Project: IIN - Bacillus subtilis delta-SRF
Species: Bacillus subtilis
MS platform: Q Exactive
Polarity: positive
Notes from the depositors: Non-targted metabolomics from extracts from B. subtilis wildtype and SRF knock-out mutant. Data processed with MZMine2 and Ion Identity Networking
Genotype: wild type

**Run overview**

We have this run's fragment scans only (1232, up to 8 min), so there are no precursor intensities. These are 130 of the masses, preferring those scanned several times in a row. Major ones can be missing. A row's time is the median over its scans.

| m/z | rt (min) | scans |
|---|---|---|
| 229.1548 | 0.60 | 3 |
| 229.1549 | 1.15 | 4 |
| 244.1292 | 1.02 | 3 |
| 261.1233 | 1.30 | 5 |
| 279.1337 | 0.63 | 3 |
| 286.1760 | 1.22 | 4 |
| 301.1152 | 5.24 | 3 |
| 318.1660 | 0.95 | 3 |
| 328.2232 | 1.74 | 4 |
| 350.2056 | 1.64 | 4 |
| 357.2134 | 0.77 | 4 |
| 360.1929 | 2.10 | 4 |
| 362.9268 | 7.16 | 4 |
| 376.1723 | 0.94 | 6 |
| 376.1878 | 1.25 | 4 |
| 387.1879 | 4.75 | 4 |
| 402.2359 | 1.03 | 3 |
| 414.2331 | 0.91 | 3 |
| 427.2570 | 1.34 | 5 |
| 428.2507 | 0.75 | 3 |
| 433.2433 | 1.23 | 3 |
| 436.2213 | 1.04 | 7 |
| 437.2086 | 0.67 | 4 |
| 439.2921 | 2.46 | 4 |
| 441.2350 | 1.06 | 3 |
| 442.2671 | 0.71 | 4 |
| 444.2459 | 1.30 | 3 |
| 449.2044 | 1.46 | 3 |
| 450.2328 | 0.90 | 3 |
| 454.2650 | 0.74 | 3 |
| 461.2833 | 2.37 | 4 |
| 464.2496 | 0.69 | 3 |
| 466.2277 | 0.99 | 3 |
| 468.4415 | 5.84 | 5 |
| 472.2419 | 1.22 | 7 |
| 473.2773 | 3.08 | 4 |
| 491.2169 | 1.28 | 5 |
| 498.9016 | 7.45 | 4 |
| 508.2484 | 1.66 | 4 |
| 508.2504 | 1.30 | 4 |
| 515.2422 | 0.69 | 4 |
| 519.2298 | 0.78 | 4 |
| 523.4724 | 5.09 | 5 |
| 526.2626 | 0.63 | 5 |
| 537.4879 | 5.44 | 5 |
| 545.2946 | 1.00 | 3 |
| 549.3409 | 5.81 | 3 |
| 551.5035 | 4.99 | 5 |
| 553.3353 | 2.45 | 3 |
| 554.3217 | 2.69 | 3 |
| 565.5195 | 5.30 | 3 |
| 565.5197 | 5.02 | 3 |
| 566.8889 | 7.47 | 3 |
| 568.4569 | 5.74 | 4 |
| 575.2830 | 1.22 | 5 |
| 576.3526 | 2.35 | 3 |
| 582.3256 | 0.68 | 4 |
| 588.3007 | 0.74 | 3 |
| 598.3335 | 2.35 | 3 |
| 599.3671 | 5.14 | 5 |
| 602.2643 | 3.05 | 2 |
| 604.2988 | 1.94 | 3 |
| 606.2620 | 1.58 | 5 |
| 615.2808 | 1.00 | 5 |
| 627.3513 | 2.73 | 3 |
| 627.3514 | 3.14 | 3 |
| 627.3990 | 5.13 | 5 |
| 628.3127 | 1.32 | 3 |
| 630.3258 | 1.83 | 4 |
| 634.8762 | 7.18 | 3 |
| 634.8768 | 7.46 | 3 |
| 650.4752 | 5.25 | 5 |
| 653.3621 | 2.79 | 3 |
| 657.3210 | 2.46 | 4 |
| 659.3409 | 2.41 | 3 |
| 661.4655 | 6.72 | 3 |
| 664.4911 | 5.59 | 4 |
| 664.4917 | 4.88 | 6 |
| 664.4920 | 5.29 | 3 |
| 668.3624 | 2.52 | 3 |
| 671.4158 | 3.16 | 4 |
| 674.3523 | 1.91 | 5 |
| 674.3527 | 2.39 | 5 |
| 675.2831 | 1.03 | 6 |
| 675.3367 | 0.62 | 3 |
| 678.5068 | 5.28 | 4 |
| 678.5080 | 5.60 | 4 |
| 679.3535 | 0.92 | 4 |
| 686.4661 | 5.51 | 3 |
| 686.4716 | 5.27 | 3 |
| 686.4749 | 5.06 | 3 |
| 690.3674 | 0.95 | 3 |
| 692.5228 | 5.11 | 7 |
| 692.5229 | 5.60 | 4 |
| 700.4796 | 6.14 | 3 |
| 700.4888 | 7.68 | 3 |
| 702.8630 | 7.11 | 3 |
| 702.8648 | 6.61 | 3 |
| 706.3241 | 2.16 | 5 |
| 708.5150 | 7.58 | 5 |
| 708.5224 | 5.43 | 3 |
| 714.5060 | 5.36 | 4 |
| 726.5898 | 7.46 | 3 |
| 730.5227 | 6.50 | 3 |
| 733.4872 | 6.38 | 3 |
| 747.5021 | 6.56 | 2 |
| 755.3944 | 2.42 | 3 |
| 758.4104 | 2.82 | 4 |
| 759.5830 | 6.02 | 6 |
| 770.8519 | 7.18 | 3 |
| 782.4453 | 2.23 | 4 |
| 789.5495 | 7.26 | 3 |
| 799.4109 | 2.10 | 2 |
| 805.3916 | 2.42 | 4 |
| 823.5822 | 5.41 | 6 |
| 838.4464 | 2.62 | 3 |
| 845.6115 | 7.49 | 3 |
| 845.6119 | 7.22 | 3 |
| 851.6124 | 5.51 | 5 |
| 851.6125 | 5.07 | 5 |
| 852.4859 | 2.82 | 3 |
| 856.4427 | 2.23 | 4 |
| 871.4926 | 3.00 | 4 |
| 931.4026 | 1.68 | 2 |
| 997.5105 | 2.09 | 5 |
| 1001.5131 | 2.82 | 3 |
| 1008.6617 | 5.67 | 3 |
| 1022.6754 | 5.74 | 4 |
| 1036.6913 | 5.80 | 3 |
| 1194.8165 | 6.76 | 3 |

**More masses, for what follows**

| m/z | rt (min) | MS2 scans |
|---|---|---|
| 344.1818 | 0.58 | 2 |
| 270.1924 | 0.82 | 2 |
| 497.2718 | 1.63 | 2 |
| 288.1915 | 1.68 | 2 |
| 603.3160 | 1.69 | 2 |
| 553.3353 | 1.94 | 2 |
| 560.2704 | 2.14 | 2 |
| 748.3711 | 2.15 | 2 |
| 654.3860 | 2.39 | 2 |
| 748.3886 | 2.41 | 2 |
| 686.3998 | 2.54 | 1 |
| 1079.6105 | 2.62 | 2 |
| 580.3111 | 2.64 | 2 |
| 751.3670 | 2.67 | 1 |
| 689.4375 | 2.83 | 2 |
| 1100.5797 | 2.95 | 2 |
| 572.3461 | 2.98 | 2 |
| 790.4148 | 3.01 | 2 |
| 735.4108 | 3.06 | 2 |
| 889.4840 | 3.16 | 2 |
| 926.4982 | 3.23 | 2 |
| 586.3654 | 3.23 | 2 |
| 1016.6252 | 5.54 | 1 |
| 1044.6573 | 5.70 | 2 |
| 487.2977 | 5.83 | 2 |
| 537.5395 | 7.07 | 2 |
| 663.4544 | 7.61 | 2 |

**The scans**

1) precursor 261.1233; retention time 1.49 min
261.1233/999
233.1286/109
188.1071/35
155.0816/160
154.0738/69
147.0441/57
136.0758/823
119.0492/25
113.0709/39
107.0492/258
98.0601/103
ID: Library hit: cyclo(tyrosyl-prolyl); C14H16N2O3; [M+H]+; c1(CC2N=C(O)C3CCCN3C2=O)ccc(O)cc1.
Peak formulas, by exact mass: 98.0601: C5H8NO+; 107.0492: C7H7O+ hydroxybenzyl; 113.0709: C5H9N2O+; 119.0492: C8H7O+; 136.0758: C8H10NO+ tyrosine immonium; 147.0441: C9H7O2+; 155.0816: C7H11N2O2+ from *C1N=C(O)C2CCCN2C1=O; 188.1071: C12H14NO+ (loss of C2H3NO2); 233.1286: C13H17N2O2+ (loss of CO); 261.1233: precursor

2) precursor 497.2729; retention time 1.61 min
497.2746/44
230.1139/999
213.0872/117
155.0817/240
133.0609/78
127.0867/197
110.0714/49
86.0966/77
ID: Tentatively CCC(C)C(NC(=O)C1CCCN1C(=O)CN)C(=O)N1CCCC1C(=O)NC(CC(N)=O)C(=O)O or a related isomer (C22H36N6O7, [M+H]+). Confidence 0.52. Likely class: Polypeptides.
Peak formulas, by exact mass: 86.0966: C5H12N+; 110.0714: C5H8N3+; 127.0867: C6H11N2O+; 133.0609: C4H9N2O3+; 155.0817: C7H11N2O2+; 213.0872: C9H13N2O4+; 230.1139: C9H16N3O4+; 497.2746: precursor

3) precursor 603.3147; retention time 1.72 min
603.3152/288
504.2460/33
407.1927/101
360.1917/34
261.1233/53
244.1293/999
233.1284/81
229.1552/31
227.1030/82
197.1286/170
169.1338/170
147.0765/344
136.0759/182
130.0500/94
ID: Likely CC(C)C(N)C(=O)N1CCCC1C(=O)NC(Cc1ccc(O)cc1)C(=O)N1CCCC1C(=O)NC(CCC(N)=O)C(=O)O or a close isomer (C29H42N6O8, [M+H]+). Confidence 0.77.
Peak formulas, by exact mass: 130.0500: C5H8NO3+; 136.0759: C8H10NO+; 147.0765: C5H11N2O3+; 169.1338: C9H17N2O+; 197.1286: C10H17N2O2+; 233.1284: C13H17N2O2+; 244.1293: C10H18N3O4+; 261.1233: C14H17N2O3+; 407.1927: C19H27N4O6+; 603.3152: precursor

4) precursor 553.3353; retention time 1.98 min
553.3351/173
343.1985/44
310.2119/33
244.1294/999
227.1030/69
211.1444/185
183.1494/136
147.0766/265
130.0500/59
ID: Tentatively CC(C)CC(N)C(=O)N1CCCC1C(=O)NC(C(=O)N1CCCC1C(=O)NC(CCC(N)=O)C(=O)O)C(C)C or a related isomer (C26H44N6O7, [M+H]+). Confidence 0.54.
Peak formulas, by exact mass: 130.0500: C5H8NO3+; 147.0766: C5H11N2O3+; 183.1494: C10H19N2O+; 211.1444: C11H19N2O2+; 244.1294: C10H18N3O4+; 343.1985: C15H27N4O5+; 553.3351: precursor

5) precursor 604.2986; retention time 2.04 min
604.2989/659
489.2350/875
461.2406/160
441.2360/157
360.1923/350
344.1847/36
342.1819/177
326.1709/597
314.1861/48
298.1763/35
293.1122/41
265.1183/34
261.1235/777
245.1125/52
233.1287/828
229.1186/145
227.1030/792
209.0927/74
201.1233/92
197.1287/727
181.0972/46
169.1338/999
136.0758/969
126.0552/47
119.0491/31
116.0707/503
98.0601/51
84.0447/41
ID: Likely beta-casochemotide-1, CC(C)C(NC(=O)C1CCCN1C(=O)C(N)Cc1ccc(O)cc1)C(=O)NC(CCC(=O)O)C(=O)N1CCCC1C(=O)O or a close isomer (C29H41N5O9, [M+H]+). Confidence 0.79. Likely class: Polypeptides.
Peak formulas, by exact mass: 84.0447: C4H6NO+; 98.0601: C5H8NO+; 116.0707: C5H10NO2+; 126.0552: C6H8NO2+; 136.0758: C8H10NO+; 169.1338: C9H17N2O+; 181.0972: C9H13N2O2+; 197.1287: C10H17N2O2+; 201.1233: C9H17N2O3+; 209.0927: C10H13N2O3+; 227.1030: C10H15N2O4+; 229.1186: C10H17N2O4+; 233.1287: C13H17N2O2+; 261.1235: C14H17N2O3+; 314.1861: C18H24N3O2+; 326.1709: C15H24N3O5+; 342.1819: C19H24N3O3+; 360.1923: C19H26N3O4+; 441.2360: C20H33N4O7+; 461.2406: C23H33N4O6+; 489.2350: C24H33N4O7+; 604.2989: precursor

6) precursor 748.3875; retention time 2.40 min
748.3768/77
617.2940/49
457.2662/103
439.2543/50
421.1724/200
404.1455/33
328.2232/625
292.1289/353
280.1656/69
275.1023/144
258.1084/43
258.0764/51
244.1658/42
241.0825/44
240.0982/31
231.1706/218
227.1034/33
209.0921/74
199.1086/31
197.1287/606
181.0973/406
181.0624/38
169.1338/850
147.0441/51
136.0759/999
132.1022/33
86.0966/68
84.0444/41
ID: Tentatively CC(C)CC(NC(=O)C(NC(=O)C1CCCN1C(=O)C(CCC(=O)O)NC(=O)C(CCC(N)=O)NC(=O)C(N)Cc1ccc(O)cc1)C(C)C)C(=O)O or a related isomer (C35H53N7O11, [M+H]+). Confidence 0.52.
Peak formulas, by exact mass: 84.0444: C4H6NO+; 86.0966: C5H12N+; 136.0759: C8H10NO+; 147.0441: C9H7O2+; 169.1338: C9H17N2O+; 181.0973: C9H13N2O2+; 197.1287: C10H17N2O2+; 209.0921: C10H13N2O3+; 231.1706: C11H23N2O3+; 244.1658: C11H22N3O3+; 258.1084: C10H16N3O5+; 275.1023: C14H15N2O4+; 280.1656: C14H22N3O3+; 292.1289: C14H18N3O4+
Chance of each structure for C35H53N7O11 [M+H]+: CC(C)CC(NC(=O)C(NC(=O)C1CCCN1C(=O)C(CCC(=O)O)NC(=O)C(CCC(N)=O)NC(=O)C(N)Cc1ccc(O)cc1)C(C)C)C(=O)O 0.37; other 0.63

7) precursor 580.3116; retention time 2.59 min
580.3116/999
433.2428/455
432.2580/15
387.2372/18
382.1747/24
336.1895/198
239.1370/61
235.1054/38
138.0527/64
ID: Likely CC(C)C(N)C(=O)NC(C(=O)N1CCCC1C(=O)N1CCCC1C(=O)NC(Cc1ccccc1)C(=O)O)C(C)C or a close isomer (C29H43N5O6, [M+Na]+). Confidence 0.78.
Peak formulas, by exact mass: 138.0527: C5H9NNaO2+; 235.1054: C10H16N2NaO3+; 239.1370: C10H20N2NaO3+; 580.3116: precursor

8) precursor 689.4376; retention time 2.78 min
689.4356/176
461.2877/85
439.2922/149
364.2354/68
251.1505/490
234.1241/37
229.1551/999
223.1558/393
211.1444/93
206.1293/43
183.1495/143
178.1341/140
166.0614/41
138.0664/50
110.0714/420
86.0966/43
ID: Tentatively CC(C)CC(NC(=O)C1CCCN1C(=O)C(CC(C)C)NC(=O)C1CCCN1C(=O)C(CC(C)C)NC(=O)C(N)Cc1cnc[nH]1)C(=O)O or a related isomer (C34H56N8O7, [M+H]+). Confidence 0.51.
Peak formulas, by exact mass: 86.0966: C5H12N+; 110.0714: C5H8N3+; 138.0664: C6H8N3O+; 166.0614: C7H8N3O2+; 178.1341: C10H16N3+; 183.1495: C10H19N2O+; 206.1293: C11H16N3O+; 211.1444: C11H19N2O2+; 223.1558: C11H19N4O+; 229.1551: C11H21N2O3+; 461.2877: C23H37N6O4+; 689.4356: precursor
Chance of each structure for C34H56N8O7 [M+H]+: CC(C)CC(NC(=O)C1CCCN1C(=O)C(CC(C)C)NC(=O)C1CCCN1C(=O)C(CC(C)C)NC(=O)C(N)Cc1cnc[nH]1)C(=O)O 0.31; CC(C)CC(N)C(=O)NC(Cc1cnc[nH]1)C(=O)NC(CC(C)C)C(=O)N1CCCC1C(=O)NC(CC(C)C)C(=O)N1CCCC1C(=O)O 0.04; other 0.65

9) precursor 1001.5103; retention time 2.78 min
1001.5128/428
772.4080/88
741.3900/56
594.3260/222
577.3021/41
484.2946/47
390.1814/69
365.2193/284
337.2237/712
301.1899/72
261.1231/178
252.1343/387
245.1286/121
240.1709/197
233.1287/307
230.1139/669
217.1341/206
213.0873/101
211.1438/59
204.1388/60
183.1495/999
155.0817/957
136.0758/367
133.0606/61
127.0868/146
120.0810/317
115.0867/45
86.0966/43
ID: Tentatively CCC(C)C(NC(=O)C1CCCN1C(=O)CNC(=O)C1CCCN1C(=O)C(Cc1ccccc1)NC(=O)C1CCCN1C(=O)C(N)Cc1ccc(O)cc1)C(=O)N1CCCC1C(=O)NC(CC(N)=O)C(=O)O or a related isomer (C50H68N10O12, [M+H]+). Confidence 0.52.
Peak formulas, by exact mass: 86.0966: C5H12N+; 115.0867: C5H11N2O+; 120.0810: C8H10N+; 127.0868: C6H11N2O+; 133.0606: C4H9N2O3+; 136.0758: C8H10NO+; 155.0817: C7H11N2O2+; 183.1495: C10H19N2O+; 204.1388: C13H18NO+; 211.1438: C11H19N2O2+; 213.0873: C9H13N2O4+; 217.1341: C13H17N2O+; 233.1287: C13H17N2O2+; 240.1709: C12H22N3O2+; 245.1286: C14H17N2O2+; 252.1343: C12H18N3O3+; 261.1231: C14H17N2O3+; 1001.5128: precursor
Chance of each structure for C50H68N10O12 [M+H]+: CCC(C)C(NC(=O)C1CCCN1C(=O)CNC(=O)C1CCCN1C(=O)C(Cc1ccccc1)NC(=O)C1CCCN1C(=O)C(N)Cc1ccc(O)cc1)C(=O)N1CCCC1C(=O)NC(CC(N)=O)C(=O)O 0.39; other 0.61

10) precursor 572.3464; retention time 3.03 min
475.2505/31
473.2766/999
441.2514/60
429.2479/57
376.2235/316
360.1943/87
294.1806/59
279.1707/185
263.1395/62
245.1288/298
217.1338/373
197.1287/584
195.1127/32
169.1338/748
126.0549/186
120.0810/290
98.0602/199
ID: Tentatively CC(C)CC(NC(=O)C(Cc1ccccc1)NC(=O)C1CCCN1C(=O)C1CCCN1C(=O)C(N)C(C)C)C(=O)O or a related isomer (C30H45N5O6, [M+H]+). Confidence 0.59.
Peak formulas, by exact mass: 98.0602: C5H8NO+; 120.0810: C8H10N+; 126.0549: C6H8NO2+; 169.1338: C9H17N2O+; 197.1287: C10H17N2O2+; 217.1338: C13H17N2O+; 245.1288: C14H17N2O2+; 263.1395: C14H19N2O3+; 279.1707: C15H23N2O3+; 294.1806: C15H24N3O3+; 376.2235: C20H30N3O4+; 429.2479: C23H33N4O4+; 441.2514: C24H33N4O4+; 473.2766: C25H37N4O5+ (loss of C5H9NO)

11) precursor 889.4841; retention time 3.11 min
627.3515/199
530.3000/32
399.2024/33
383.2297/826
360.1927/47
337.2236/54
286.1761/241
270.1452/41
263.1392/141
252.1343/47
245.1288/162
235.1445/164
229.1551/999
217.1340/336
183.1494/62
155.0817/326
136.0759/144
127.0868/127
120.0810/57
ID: Tentatively CCC(C)C(NC(=O)C1CCCN1C(=O)CNC(=O)C1CCCN1C(=O)C(Cc1ccccc1)NC(=O)C1CCCN1C(=O)C(Cc1ccc(O)cc1)NC(=O)C(N)C(C)C)C(=O)O or a related isomer (C46H64N8O10, [M+H]+). Confidence 0.51.
Peak formulas, by exact mass: 120.0810: C8H10N+; 127.0868: C6H11N2O+; 136.0759: C8H10NO+; 155.0817: C7H11N2O2+; 183.1494: C10H19N2O+; 217.1340: C13H17N2O+; 229.1551: C11H21N2O3+; 235.1445: C13H19N2O2+; 245.1288: C14H17N2O2+; 252.1343: C12H18N3O3+; 263.1392: C14H19N2O3+; 286.1761: C13H24N3O4+
Chance of each structure for C46H64N8O10 [M+H]+: CCC(C)C(NC(=O)C1CCCN1C(=O)CNC(=O)C1CCCN1C(=O)C(Cc1ccccc1)NC(=O)C1CCCN1C(=O)C(Cc1ccc(O)cc1)NC(=O)C(N)C(C)C)C(=O)O 0.37; CCC(C)C(NC(=O)C1CCCN1C(=O)CNC(=O)C1CCCN1C(=O)C(Cc1ccccc1)NC(=O)C1CCCN1C(=O)C(NC(=O)C(N)Cc1ccc(O)cc1)C(C)C)C(=O)O (in silico) 0.03; other 0.60

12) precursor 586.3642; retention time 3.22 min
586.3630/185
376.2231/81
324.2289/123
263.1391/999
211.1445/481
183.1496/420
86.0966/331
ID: Tentatively CC(C)CC(N)C(=O)N1CCCC1C(=O)NC(CC(C)C)C(=O)N1CCCC1C(=O)NC(Cc1ccccc1)C(=O)O or a related isomer (C31H47N5O6, [M+H]+). Confidence 0.52.
Peak formulas, by exact mass: 86.0966: C5H12N+; 183.1496: C10H19N2O+; 211.1445: C11H19N2O2+; 263.1391: C14H19N2O3+; 324.2289: C17H30N3O3+; 376.2231: C20H30N3O4+; 586.3630: precursor
Chance of each structure for C31H47N5O6 [M+H]+: CC(C)CC(N)C(=O)N1CCCC1C(=O)NC(CC(C)C)C(=O)N1CCCC1C(=O)NC(Cc1ccccc1)C(=O)O 0.34; other 0.66

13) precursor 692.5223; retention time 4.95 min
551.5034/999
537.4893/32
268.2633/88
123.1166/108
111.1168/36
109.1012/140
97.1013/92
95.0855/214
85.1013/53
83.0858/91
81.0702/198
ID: Lipid: PE 32:0 (C37H74NO8P, [M+H]+).
Peak formulas, by exact mass: 81.0702: C6H9+; 83.0858: C6H11+; 85.1013: C6H13+; 95.0855: C7H11+; 97.1013: C7H13+; 109.1012: C8H13+; 123.1166: C9H15+; 268.2633: C17H34NO+; 551.5034: C35H67O4+

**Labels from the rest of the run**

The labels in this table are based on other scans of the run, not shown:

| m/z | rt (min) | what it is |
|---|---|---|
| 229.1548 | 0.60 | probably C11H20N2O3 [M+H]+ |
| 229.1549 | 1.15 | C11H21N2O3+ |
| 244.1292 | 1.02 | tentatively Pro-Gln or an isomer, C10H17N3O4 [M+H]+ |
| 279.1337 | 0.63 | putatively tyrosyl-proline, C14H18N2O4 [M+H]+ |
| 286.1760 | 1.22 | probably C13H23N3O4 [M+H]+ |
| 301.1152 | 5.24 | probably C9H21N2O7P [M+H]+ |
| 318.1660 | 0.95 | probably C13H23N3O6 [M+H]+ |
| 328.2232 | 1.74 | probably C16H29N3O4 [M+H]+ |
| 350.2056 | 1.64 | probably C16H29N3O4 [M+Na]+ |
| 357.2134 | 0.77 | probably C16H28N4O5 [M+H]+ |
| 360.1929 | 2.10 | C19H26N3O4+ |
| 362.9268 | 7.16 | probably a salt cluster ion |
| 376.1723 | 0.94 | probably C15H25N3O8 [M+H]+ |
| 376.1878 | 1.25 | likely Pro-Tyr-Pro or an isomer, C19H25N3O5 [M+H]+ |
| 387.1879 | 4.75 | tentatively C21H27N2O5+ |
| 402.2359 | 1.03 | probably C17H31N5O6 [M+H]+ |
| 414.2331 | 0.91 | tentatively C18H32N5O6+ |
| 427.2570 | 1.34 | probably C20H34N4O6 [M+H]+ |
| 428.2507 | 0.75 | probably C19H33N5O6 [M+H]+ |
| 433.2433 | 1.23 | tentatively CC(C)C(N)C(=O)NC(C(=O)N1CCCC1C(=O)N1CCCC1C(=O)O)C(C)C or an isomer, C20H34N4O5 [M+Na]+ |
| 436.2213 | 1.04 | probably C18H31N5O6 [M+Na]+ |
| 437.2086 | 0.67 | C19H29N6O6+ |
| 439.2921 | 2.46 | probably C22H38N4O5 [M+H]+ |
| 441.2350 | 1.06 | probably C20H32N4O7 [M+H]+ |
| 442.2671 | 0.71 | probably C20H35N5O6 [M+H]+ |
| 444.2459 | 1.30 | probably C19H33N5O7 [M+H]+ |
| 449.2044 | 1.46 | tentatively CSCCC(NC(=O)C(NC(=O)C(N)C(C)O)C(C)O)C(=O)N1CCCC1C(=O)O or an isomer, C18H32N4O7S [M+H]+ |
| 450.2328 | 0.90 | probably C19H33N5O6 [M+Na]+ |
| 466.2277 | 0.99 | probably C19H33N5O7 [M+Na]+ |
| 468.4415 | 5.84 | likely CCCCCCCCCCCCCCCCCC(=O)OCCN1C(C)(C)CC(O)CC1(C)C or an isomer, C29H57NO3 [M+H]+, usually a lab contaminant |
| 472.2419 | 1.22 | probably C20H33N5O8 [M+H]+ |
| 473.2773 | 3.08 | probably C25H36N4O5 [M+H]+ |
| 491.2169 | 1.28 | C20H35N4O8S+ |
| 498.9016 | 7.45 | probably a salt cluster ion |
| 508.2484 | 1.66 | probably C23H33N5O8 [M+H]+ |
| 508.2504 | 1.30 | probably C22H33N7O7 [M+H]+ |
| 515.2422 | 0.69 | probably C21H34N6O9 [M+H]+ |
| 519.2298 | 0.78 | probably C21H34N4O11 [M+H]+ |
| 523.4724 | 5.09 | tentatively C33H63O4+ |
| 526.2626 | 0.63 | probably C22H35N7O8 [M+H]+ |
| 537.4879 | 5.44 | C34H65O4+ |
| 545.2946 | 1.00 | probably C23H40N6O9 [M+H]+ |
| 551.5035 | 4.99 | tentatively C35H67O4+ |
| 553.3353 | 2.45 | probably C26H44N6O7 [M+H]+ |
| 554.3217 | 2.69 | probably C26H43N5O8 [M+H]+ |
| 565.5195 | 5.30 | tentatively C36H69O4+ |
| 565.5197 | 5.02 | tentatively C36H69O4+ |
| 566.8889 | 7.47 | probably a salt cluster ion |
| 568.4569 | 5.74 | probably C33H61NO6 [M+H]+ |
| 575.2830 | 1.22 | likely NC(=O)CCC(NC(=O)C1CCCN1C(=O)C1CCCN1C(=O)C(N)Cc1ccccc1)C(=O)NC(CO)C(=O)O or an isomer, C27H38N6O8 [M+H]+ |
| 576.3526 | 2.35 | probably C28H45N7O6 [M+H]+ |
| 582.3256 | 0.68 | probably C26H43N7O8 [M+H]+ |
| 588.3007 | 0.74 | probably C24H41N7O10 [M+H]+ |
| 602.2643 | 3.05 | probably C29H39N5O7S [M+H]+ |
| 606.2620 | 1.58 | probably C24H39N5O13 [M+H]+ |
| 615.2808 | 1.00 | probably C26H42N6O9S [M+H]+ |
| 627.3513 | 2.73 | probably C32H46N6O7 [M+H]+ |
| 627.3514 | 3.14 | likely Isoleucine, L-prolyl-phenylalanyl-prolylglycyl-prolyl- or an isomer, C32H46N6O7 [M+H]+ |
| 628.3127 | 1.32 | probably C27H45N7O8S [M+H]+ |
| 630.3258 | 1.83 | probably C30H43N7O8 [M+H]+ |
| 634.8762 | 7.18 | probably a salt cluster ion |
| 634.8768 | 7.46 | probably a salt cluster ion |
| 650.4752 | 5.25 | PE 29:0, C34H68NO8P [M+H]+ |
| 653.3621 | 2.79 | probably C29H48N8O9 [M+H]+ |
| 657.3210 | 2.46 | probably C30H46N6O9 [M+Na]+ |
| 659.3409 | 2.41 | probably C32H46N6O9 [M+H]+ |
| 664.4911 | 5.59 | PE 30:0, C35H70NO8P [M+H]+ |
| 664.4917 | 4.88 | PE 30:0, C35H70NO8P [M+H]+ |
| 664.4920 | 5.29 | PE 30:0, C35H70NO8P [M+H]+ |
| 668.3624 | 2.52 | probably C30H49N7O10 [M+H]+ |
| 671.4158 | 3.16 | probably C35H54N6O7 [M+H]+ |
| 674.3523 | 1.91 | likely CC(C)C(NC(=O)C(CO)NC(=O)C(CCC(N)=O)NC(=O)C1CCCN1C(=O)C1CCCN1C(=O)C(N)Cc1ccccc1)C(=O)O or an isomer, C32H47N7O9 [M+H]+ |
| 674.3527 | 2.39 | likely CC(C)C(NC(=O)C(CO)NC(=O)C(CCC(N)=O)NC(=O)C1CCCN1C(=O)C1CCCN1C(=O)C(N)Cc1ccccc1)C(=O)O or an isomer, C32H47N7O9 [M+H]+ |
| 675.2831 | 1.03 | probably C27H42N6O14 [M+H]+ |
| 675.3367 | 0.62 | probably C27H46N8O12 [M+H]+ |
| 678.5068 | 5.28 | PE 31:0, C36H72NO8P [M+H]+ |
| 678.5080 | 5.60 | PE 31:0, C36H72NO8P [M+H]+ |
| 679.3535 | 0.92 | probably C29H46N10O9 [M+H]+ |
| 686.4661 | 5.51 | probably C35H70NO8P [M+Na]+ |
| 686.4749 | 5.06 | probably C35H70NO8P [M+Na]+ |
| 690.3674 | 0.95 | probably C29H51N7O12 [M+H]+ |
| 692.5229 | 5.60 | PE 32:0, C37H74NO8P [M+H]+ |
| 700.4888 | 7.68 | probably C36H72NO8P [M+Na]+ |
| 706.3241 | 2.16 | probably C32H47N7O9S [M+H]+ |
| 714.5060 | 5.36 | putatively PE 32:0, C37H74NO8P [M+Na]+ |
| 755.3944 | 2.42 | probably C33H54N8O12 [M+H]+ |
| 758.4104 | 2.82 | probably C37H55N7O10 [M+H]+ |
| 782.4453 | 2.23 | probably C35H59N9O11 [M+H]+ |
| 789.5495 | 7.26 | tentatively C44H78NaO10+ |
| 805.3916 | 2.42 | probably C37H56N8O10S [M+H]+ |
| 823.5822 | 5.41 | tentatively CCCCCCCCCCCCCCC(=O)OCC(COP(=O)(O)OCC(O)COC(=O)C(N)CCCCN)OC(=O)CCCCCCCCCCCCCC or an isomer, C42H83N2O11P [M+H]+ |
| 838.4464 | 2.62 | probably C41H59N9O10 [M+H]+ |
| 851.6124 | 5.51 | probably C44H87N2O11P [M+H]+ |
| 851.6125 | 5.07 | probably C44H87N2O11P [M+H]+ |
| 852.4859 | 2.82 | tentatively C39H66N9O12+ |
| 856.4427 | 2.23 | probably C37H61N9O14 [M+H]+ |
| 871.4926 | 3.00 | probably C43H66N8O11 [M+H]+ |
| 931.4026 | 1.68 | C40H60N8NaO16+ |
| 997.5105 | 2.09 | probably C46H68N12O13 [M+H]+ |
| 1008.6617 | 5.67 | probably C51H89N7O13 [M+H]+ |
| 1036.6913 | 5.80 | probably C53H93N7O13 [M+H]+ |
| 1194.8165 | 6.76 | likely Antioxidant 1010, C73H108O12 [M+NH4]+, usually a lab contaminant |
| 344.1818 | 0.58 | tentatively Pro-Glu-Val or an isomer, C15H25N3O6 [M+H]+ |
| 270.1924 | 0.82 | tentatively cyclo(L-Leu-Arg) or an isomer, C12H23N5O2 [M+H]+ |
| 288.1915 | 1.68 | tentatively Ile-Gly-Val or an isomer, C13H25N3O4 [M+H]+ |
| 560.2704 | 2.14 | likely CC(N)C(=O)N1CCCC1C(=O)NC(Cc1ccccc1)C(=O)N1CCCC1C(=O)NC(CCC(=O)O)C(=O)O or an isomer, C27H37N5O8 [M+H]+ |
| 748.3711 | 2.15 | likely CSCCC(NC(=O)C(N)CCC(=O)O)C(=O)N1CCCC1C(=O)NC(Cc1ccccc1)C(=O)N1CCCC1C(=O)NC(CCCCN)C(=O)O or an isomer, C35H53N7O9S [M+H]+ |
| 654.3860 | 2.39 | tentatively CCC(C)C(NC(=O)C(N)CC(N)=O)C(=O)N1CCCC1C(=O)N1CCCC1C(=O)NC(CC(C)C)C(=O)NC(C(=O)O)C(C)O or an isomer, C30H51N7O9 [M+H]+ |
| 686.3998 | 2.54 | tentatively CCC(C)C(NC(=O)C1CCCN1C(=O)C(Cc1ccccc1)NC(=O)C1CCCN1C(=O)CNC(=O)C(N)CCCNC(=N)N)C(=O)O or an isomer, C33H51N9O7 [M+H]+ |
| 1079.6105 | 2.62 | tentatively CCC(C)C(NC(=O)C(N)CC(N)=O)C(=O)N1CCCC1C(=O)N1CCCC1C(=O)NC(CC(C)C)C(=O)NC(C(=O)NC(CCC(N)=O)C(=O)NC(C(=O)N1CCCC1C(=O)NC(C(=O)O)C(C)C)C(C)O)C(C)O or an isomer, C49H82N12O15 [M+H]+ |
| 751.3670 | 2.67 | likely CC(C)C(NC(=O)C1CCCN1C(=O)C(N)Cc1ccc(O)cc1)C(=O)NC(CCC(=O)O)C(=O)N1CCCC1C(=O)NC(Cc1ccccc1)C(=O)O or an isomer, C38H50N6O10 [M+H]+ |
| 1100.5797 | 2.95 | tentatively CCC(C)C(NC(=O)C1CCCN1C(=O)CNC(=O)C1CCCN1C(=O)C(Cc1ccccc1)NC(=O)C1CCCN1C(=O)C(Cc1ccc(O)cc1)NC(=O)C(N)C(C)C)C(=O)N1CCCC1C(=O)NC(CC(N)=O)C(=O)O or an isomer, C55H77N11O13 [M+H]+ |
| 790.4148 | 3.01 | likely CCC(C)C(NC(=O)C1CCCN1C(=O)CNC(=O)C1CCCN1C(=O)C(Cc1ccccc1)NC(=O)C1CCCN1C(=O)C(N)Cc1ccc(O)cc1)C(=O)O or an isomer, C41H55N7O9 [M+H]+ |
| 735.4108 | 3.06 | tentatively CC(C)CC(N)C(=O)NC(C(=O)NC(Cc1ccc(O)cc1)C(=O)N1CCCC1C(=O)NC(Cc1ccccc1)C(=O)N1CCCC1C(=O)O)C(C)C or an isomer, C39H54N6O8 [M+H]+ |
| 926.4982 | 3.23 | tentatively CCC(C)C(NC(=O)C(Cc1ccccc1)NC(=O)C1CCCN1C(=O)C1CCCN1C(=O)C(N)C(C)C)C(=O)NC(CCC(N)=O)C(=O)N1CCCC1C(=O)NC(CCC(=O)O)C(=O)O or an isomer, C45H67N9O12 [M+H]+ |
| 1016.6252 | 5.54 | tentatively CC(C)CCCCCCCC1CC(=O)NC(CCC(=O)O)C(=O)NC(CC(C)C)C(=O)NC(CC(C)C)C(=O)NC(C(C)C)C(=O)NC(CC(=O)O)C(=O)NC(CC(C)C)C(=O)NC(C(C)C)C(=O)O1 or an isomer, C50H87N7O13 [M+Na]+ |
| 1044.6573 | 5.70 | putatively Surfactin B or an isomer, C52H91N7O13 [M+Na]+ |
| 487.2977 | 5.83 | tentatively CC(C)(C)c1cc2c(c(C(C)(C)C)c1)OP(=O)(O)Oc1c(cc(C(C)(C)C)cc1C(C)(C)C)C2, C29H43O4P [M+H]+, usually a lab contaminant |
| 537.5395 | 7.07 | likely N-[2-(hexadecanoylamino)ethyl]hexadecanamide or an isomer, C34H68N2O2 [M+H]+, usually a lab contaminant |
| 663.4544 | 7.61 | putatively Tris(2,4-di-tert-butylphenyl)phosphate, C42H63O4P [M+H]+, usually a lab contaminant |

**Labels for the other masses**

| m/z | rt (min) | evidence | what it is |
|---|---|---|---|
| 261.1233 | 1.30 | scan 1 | putatively cyclo(tyrosyl-prolyl), C14H16N2O3 [M+H]+ |
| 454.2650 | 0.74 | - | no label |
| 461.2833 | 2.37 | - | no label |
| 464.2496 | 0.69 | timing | probably [M+Na]+ of the molecule that gives 442.2671 (C20H35N5O6) |
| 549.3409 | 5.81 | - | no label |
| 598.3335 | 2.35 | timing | probably [M+Na]+ of the molecule that gives 576.3526 (C28H45N7O6) |
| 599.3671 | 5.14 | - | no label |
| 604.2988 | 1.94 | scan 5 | likely beta-casochemotide-1 or an isomer, C29H41N5O9 [M+H]+ |
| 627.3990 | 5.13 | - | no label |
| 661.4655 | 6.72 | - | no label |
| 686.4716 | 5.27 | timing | probably [M+Na]+ of the molecule that gives 664.4920 (PE 30:0) |
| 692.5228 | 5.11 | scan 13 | PE 32:0, C37H74NO8P [M+H]+ |
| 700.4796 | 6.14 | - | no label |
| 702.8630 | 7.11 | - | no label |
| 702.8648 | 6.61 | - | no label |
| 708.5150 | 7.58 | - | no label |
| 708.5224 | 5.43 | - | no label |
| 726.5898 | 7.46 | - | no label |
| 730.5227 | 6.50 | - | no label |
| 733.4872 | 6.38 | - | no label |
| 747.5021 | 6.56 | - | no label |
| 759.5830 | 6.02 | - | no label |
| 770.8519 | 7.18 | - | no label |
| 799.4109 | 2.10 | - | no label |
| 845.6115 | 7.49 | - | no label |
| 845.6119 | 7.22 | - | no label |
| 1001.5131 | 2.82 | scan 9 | tentatively CCC(C)C(NC(=O)C1CCCN1C(=O)CNC(=O)C1CCCN1C(=O)C(Cc1ccccc1)NC(=O)C1CCCN1C(=O)C(N)Cc1ccc(O)cc1)C(=O)N1CCCC1C(=O)NC(CC(N)=O)C(=O)O or an isomer, C50H68N10O12 [M+H]+ |
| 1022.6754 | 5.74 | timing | probably [M+H]+ of the molecule that gives 1044.6573 (putatively Surfactin B or an isomer) |
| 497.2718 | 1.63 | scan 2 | tentatively CCC(C)C(NC(=O)C1CCCN1C(=O)CN)C(=O)N1CCCC1C(=O)NC(CC(N)=O)C(=O)O or an isomer, C22H36N6O7 [M+H]+ |
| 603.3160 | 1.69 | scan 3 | likely CC(C)C(N)C(=O)N1CCCC1C(=O)NC(Cc1ccc(O)cc1)C(=O)N1CCCC1C(=O)NC(CCC(N)=O)C(=O)O or an isomer, C29H42N6O8 [M+H]+ |
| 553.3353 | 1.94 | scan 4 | tentatively CC(C)CC(N)C(=O)N1CCCC1C(=O)NC(C(=O)N1CCCC1C(=O)NC(CCC(N)=O)C(=O)O)C(C)C or an isomer, C26H44N6O7 [M+H]+ |
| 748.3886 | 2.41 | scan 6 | tentatively CC(C)CC(NC(=O)C(NC(=O)C1CCCN1C(=O)C(CCC(=O)O)NC(=O)C(CCC(N)=O)NC(=O)C(N)Cc1ccc(O)cc1)C(C)C)C(=O)O or an isomer, C35H53N7O11 [M+H]+ |
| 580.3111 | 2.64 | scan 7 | likely CC(C)C(N)C(=O)NC(C(=O)N1CCCC1C(=O)N1CCCC1C(=O)NC(Cc1ccccc1)C(=O)O)C(C)C or an isomer, C29H43N5O6 [M+Na]+ |
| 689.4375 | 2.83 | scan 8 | tentatively CC(C)CC(NC(=O)C1CCCN1C(=O)C(CC(C)C)NC(=O)C1CCCN1C(=O)C(CC(C)C)NC(=O)C(N)Cc1cnc[nH]1)C(=O)O or an isomer, C34H56N8O7 [M+H]+ |
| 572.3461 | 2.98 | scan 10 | tentatively CC(C)CC(NC(=O)C(Cc1ccccc1)NC(=O)C1CCCN1C(=O)C1CCCN1C(=O)C(N)C(C)C)C(=O)O or an isomer, C30H45N5O6 [M+H]+ |
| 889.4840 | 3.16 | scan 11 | tentatively CCC(C)C(NC(=O)C1CCCN1C(=O)CNC(=O)C1CCCN1C(=O)C(Cc1ccccc1)NC(=O)C1CCCN1C(=O)C(Cc1ccc(O)cc1)NC(=O)C(N)C(C)C)C(=O)O or an isomer, C46H64N8O10 [M+H]+ |
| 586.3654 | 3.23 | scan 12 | tentatively CC(C)CC(N)C(=O)N1CCCC1C(=O)NC(CC(C)C)C(=O)N1CCCC1C(=O)NC(Cc1ccccc1)C(=O)O or an isomer, C31H47N5O6 [M+H]+ |

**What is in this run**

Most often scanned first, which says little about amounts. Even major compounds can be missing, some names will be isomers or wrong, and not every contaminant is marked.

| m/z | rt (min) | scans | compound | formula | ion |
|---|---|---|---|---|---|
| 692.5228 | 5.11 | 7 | PE 32:0 | C37H74NO8P | [M+H]+ |
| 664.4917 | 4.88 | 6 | PE 30:0 | C35H70NO8P | [M+H]+ |
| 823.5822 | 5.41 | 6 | tentatively CCCCCCCCCCCCCCC(=O)OCC(COP(=O)(O)OCC(O)COC(=O)C(N)CCCCN)OC(=O)CCCCCCCCCCCCCC or an isomer | C42H83N2O11P | [M+H]+ |
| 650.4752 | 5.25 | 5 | PE 29:0 | C34H68NO8P | [M+H]+ |
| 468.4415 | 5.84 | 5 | likely CCCCCCCCCCCCCCCCCC(=O)OCCN1C(C)(C)CC(O)CC1(C)C or an isomer, usually a lab contaminant | C29H57NO3 | [M+H]+ |
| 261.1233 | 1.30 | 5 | putatively cyclo(tyrosyl-prolyl) | C14H16N2O3 | [M+H]+ |
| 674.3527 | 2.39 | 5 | likely CC(C)C(NC(=O)C(CO)NC(=O)C(CCC(N)=O)NC(=O)C1CCCN1C(=O)C1CCCN1C(=O)C(N)Cc1ccccc1)C(=O)O or an isomer | C32H47N7O9 | [M+H]+ |
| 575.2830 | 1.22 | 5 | likely NC(=O)CCC(NC(=O)C1CCCN1C(=O)C1CCCN1C(=O)C(N)Cc1ccccc1)C(=O)NC(CO)C(=O)O or an isomer | C27H38N6O8 | [M+H]+ |
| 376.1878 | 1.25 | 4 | likely Pro-Tyr-Pro or an isomer | C19H25N3O5 | [M+H]+ |
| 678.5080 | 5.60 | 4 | PE 31:0 | C36H72NO8P | [M+H]+ |
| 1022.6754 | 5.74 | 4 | putatively Surfactin B or an isomer | C52H91N7O13 | probably [M+H]+ |
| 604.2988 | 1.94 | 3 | likely beta-casochemotide-1 or an isomer | C29H41N5O9 | [M+H]+ |
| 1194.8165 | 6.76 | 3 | likely Antioxidant 1010, usually a lab contaminant | C73H108O12 | [M+NH4]+ |
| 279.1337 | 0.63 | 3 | putatively tyrosyl-proline | C14H18N2O4 | [M+H]+ |
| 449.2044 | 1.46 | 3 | tentatively CSCCC(NC(=O)C(NC(=O)C(N)C(C)O)C(C)O)C(=O)N1CCCC1C(=O)O or an isomer | C18H32N4O7S | [M+H]+ |
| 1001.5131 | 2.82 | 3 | tentatively CCC(C)C(NC(=O)C1CCCN1C(=O)CNC(=O)C1CCCN1C(=O)C(Cc1ccccc1)NC(=O)C1CCCN1C(=O)C(N)Cc1ccc(O)cc1)C(=O)N1CCCC1C(=O)NC(CC(N)=O)C(=O)O or an isomer | C50H68N10O12 | [M+H]+ |
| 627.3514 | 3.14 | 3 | likely Isoleucine, L-prolyl-phenylalanyl-prolylglycyl-prolyl- or an isomer | C32H46N6O7 | [M+H]+ |
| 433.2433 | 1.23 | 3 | tentatively CC(C)C(N)C(=O)NC(C(=O)N1CCCC1C(=O)N1CCCC1C(=O)O)C(C)C or an isomer | C20H34N4O5 | [M+Na]+ |
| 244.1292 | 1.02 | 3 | tentatively Pro-Gln or an isomer | C10H17N3O4 | [M+H]+ |
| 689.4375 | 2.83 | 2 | tentatively CC(C)CC(NC(=O)C1CCCN1C(=O)C(CC(C)C)NC(=O)C1CCCN1C(=O)C(CC(C)C)NC(=O)C(N)Cc1cnc[nH]1)C(=O)O or an isomer | C34H56N8O7 | [M+H]+ |
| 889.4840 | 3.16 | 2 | tentatively CCC(C)C(NC(=O)C1CCCN1C(=O)CNC(=O)C1CCCN1C(=O)C(Cc1ccccc1)NC(=O)C1CCCN1C(=O)C(Cc1ccc(O)cc1)NC(=O)C(N)C(C)C)C(=O)O or an isomer | C46H64N8O10 | [M+H]+ |
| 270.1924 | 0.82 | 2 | tentatively cyclo(L-Leu-Arg) or an isomer | C12H23N5O2 | [M+H]+ |
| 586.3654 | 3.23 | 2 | tentatively CC(C)CC(N)C(=O)N1CCCC1C(=O)NC(CC(C)C)C(=O)N1CCCC1C(=O)NC(Cc1ccccc1)C(=O)O or an isomer | C31H47N5O6 | [M+H]+ |
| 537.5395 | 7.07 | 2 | likely N-[2-(hexadecanoylamino)ethyl]hexadecanamide or an isomer, usually a lab contaminant | C34H68N2O2 | [M+H]+ |
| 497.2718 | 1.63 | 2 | tentatively CCC(C)C(NC(=O)C1CCCN1C(=O)CN)C(=O)N1CCCC1C(=O)NC(CC(N)=O)C(=O)O or an isomer | C22H36N6O7 | [M+H]+ |
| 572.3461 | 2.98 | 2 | tentatively CC(C)CC(NC(=O)C(Cc1ccccc1)NC(=O)C1CCCN1C(=O)C1CCCN1C(=O)C(N)C(C)C)C(=O)O or an isomer | C30H45N5O6 | [M+H]+ |
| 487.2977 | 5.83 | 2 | tentatively CC(C)(C)c1cc2c(c(C(C)(C)C)c1)OP(=O)(O)Oc1c(cc(C(C)(C)C)cc1C(C)(C)C)C2, usually a lab contaminant | C29H43O4P | [M+H]+ |
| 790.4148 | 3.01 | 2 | likely CCC(C)C(NC(=O)C1CCCN1C(=O)CNC(=O)C1CCCN1C(=O)C(Cc1ccccc1)NC(=O)C1CCCN1C(=O)C(N)Cc1ccc(O)cc1)C(=O)O or an isomer | C41H55N7O9 | [M+H]+ |
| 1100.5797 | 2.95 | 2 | tentatively CCC(C)C(NC(=O)C1CCCN1C(=O)CNC(=O)C1CCCN1C(=O)C(Cc1ccccc1)NC(=O)C1CCCN1C(=O)C(Cc1ccc(O)cc1)NC(=O)C(N)C(C)C)C(=O)N1CCCC1C(=O)NC(CC(N)=O)C(=O)O or an isomer | C55H77N11O13 | [M+H]+ |
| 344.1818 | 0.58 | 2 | tentatively Pro-Glu-Val or an isomer | C15H25N3O6 | [M+H]+ |
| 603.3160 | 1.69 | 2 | likely CC(C)C(N)C(=O)N1CCCC1C(=O)NC(Cc1ccc(O)cc1)C(=O)N1CCCC1C(=O)NC(CCC(N)=O)C(=O)O or an isomer | C29H42N6O8 | [M+H]+ |
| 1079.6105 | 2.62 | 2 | tentatively CCC(C)C(NC(=O)C(N)CC(N)=O)C(=O)N1CCCC1C(=O)N1CCCC1C(=O)NC(CC(C)C)C(=O)NC(C(=O)NC(CCC(N)=O)C(=O)NC(C(=O)N1CCCC1C(=O)NC(C(=O)O)C(C)C)C(C)O)C(C)O or an isomer | C49H82N12O15 | [M+H]+ |
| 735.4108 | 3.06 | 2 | tentatively CC(C)CC(N)C(=O)NC(C(=O)NC(Cc1ccc(O)cc1)C(=O)N1CCCC1C(=O)NC(Cc1ccccc1)C(=O)N1CCCC1C(=O)O)C(C)C or an isomer | C39H54N6O8 | [M+H]+ |
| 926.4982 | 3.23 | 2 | tentatively CCC(C)C(NC(=O)C(Cc1ccccc1)NC(=O)C1CCCN1C(=O)C1CCCN1C(=O)C(N)C(C)C)C(=O)NC(CCC(N)=O)C(=O)N1CCCC1C(=O)NC(CCC(=O)O)C(=O)O or an isomer | C45H67N9O12 | [M+H]+ |
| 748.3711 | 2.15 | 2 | likely CSCCC(NC(=O)C(N)CCC(=O)O)C(=O)N1CCCC1C(=O)NC(Cc1ccccc1)C(=O)N1CCCC1C(=O)NC(CCCCN)C(=O)O or an isomer | C35H53N7O9S | [M+H]+ |
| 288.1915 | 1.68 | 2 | tentatively Ile-Gly-Val or an isomer | C13H25N3O4 | [M+H]+ |
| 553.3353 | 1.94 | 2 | tentatively CC(C)CC(N)C(=O)N1CCCC1C(=O)NC(C(=O)N1CCCC1C(=O)NC(CCC(N)=O)C(=O)O)C(C)C or an isomer | C26H44N6O7 | [M+H]+ |
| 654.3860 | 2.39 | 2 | tentatively CCC(C)C(NC(=O)C(N)CC(N)=O)C(=O)N1CCCC1C(=O)N1CCCC1C(=O)NC(CC(C)C)C(=O)NC(C(=O)O)C(C)O or an isomer | C30H51N7O9 | [M+H]+ |
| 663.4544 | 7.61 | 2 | putatively Tris(2,4-di-tert-butylphenyl)phosphate, usually a lab contaminant | C42H63O4P | [M+H]+ |
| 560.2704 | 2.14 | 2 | likely CC(N)C(=O)N1CCCC1C(=O)NC(Cc1ccccc1)C(=O)N1CCCC1C(=O)NC(CCC(=O)O)C(=O)O or an isomer | C27H37N5O8 | [M+H]+ |
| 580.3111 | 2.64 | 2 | likely CC(C)C(N)C(=O)NC(C(=O)N1CCCC1C(=O)N1CCCC1C(=O)NC(Cc1ccccc1)C(=O)O)C(C)C or an isomer | C29H43N5O6 | [M+Na]+ |
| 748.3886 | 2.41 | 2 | tentatively CC(C)CC(NC(=O)C(NC(=O)C1CCCN1C(=O)C(CCC(=O)O)NC(=O)C(CCC(N)=O)NC(=O)C(N)Cc1ccc(O)cc1)C(C)C)C(=O)O or an isomer | C35H53N7O11 | [M+H]+ |
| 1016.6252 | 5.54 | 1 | tentatively CC(C)CCCCCCCC1CC(=O)NC(CCC(=O)O)C(=O)NC(CC(C)C)C(=O)NC(CC(C)C)C(=O)NC(C(C)C)C(=O)NC(CC(=O)O)C(=O)NC(CC(C)C)C(=O)NC(C(C)C)C(=O)O1 or an isomer | C50H87N7O13 | [M+Na]+ |
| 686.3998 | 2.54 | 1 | tentatively CCC(C)C(NC(=O)C1CCCN1C(=O)C(Cc1ccccc1)NC(=O)C1CCCN1C(=O)CNC(=O)C(N)CCCNC(=N)N)C(=O)O or an isomer | C33H51N9O7 | [M+H]+ |
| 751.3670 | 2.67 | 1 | likely CC(C)C(NC(=O)C1CCCN1C(=O)C(N)Cc1ccc(O)cc1)C(=O)NC(CCC(=O)O)C(=O)N1CCCC1C(=O)NC(Cc1ccccc1)C(=O)O or an isomer | C38H50N6O10 | [M+H]+ |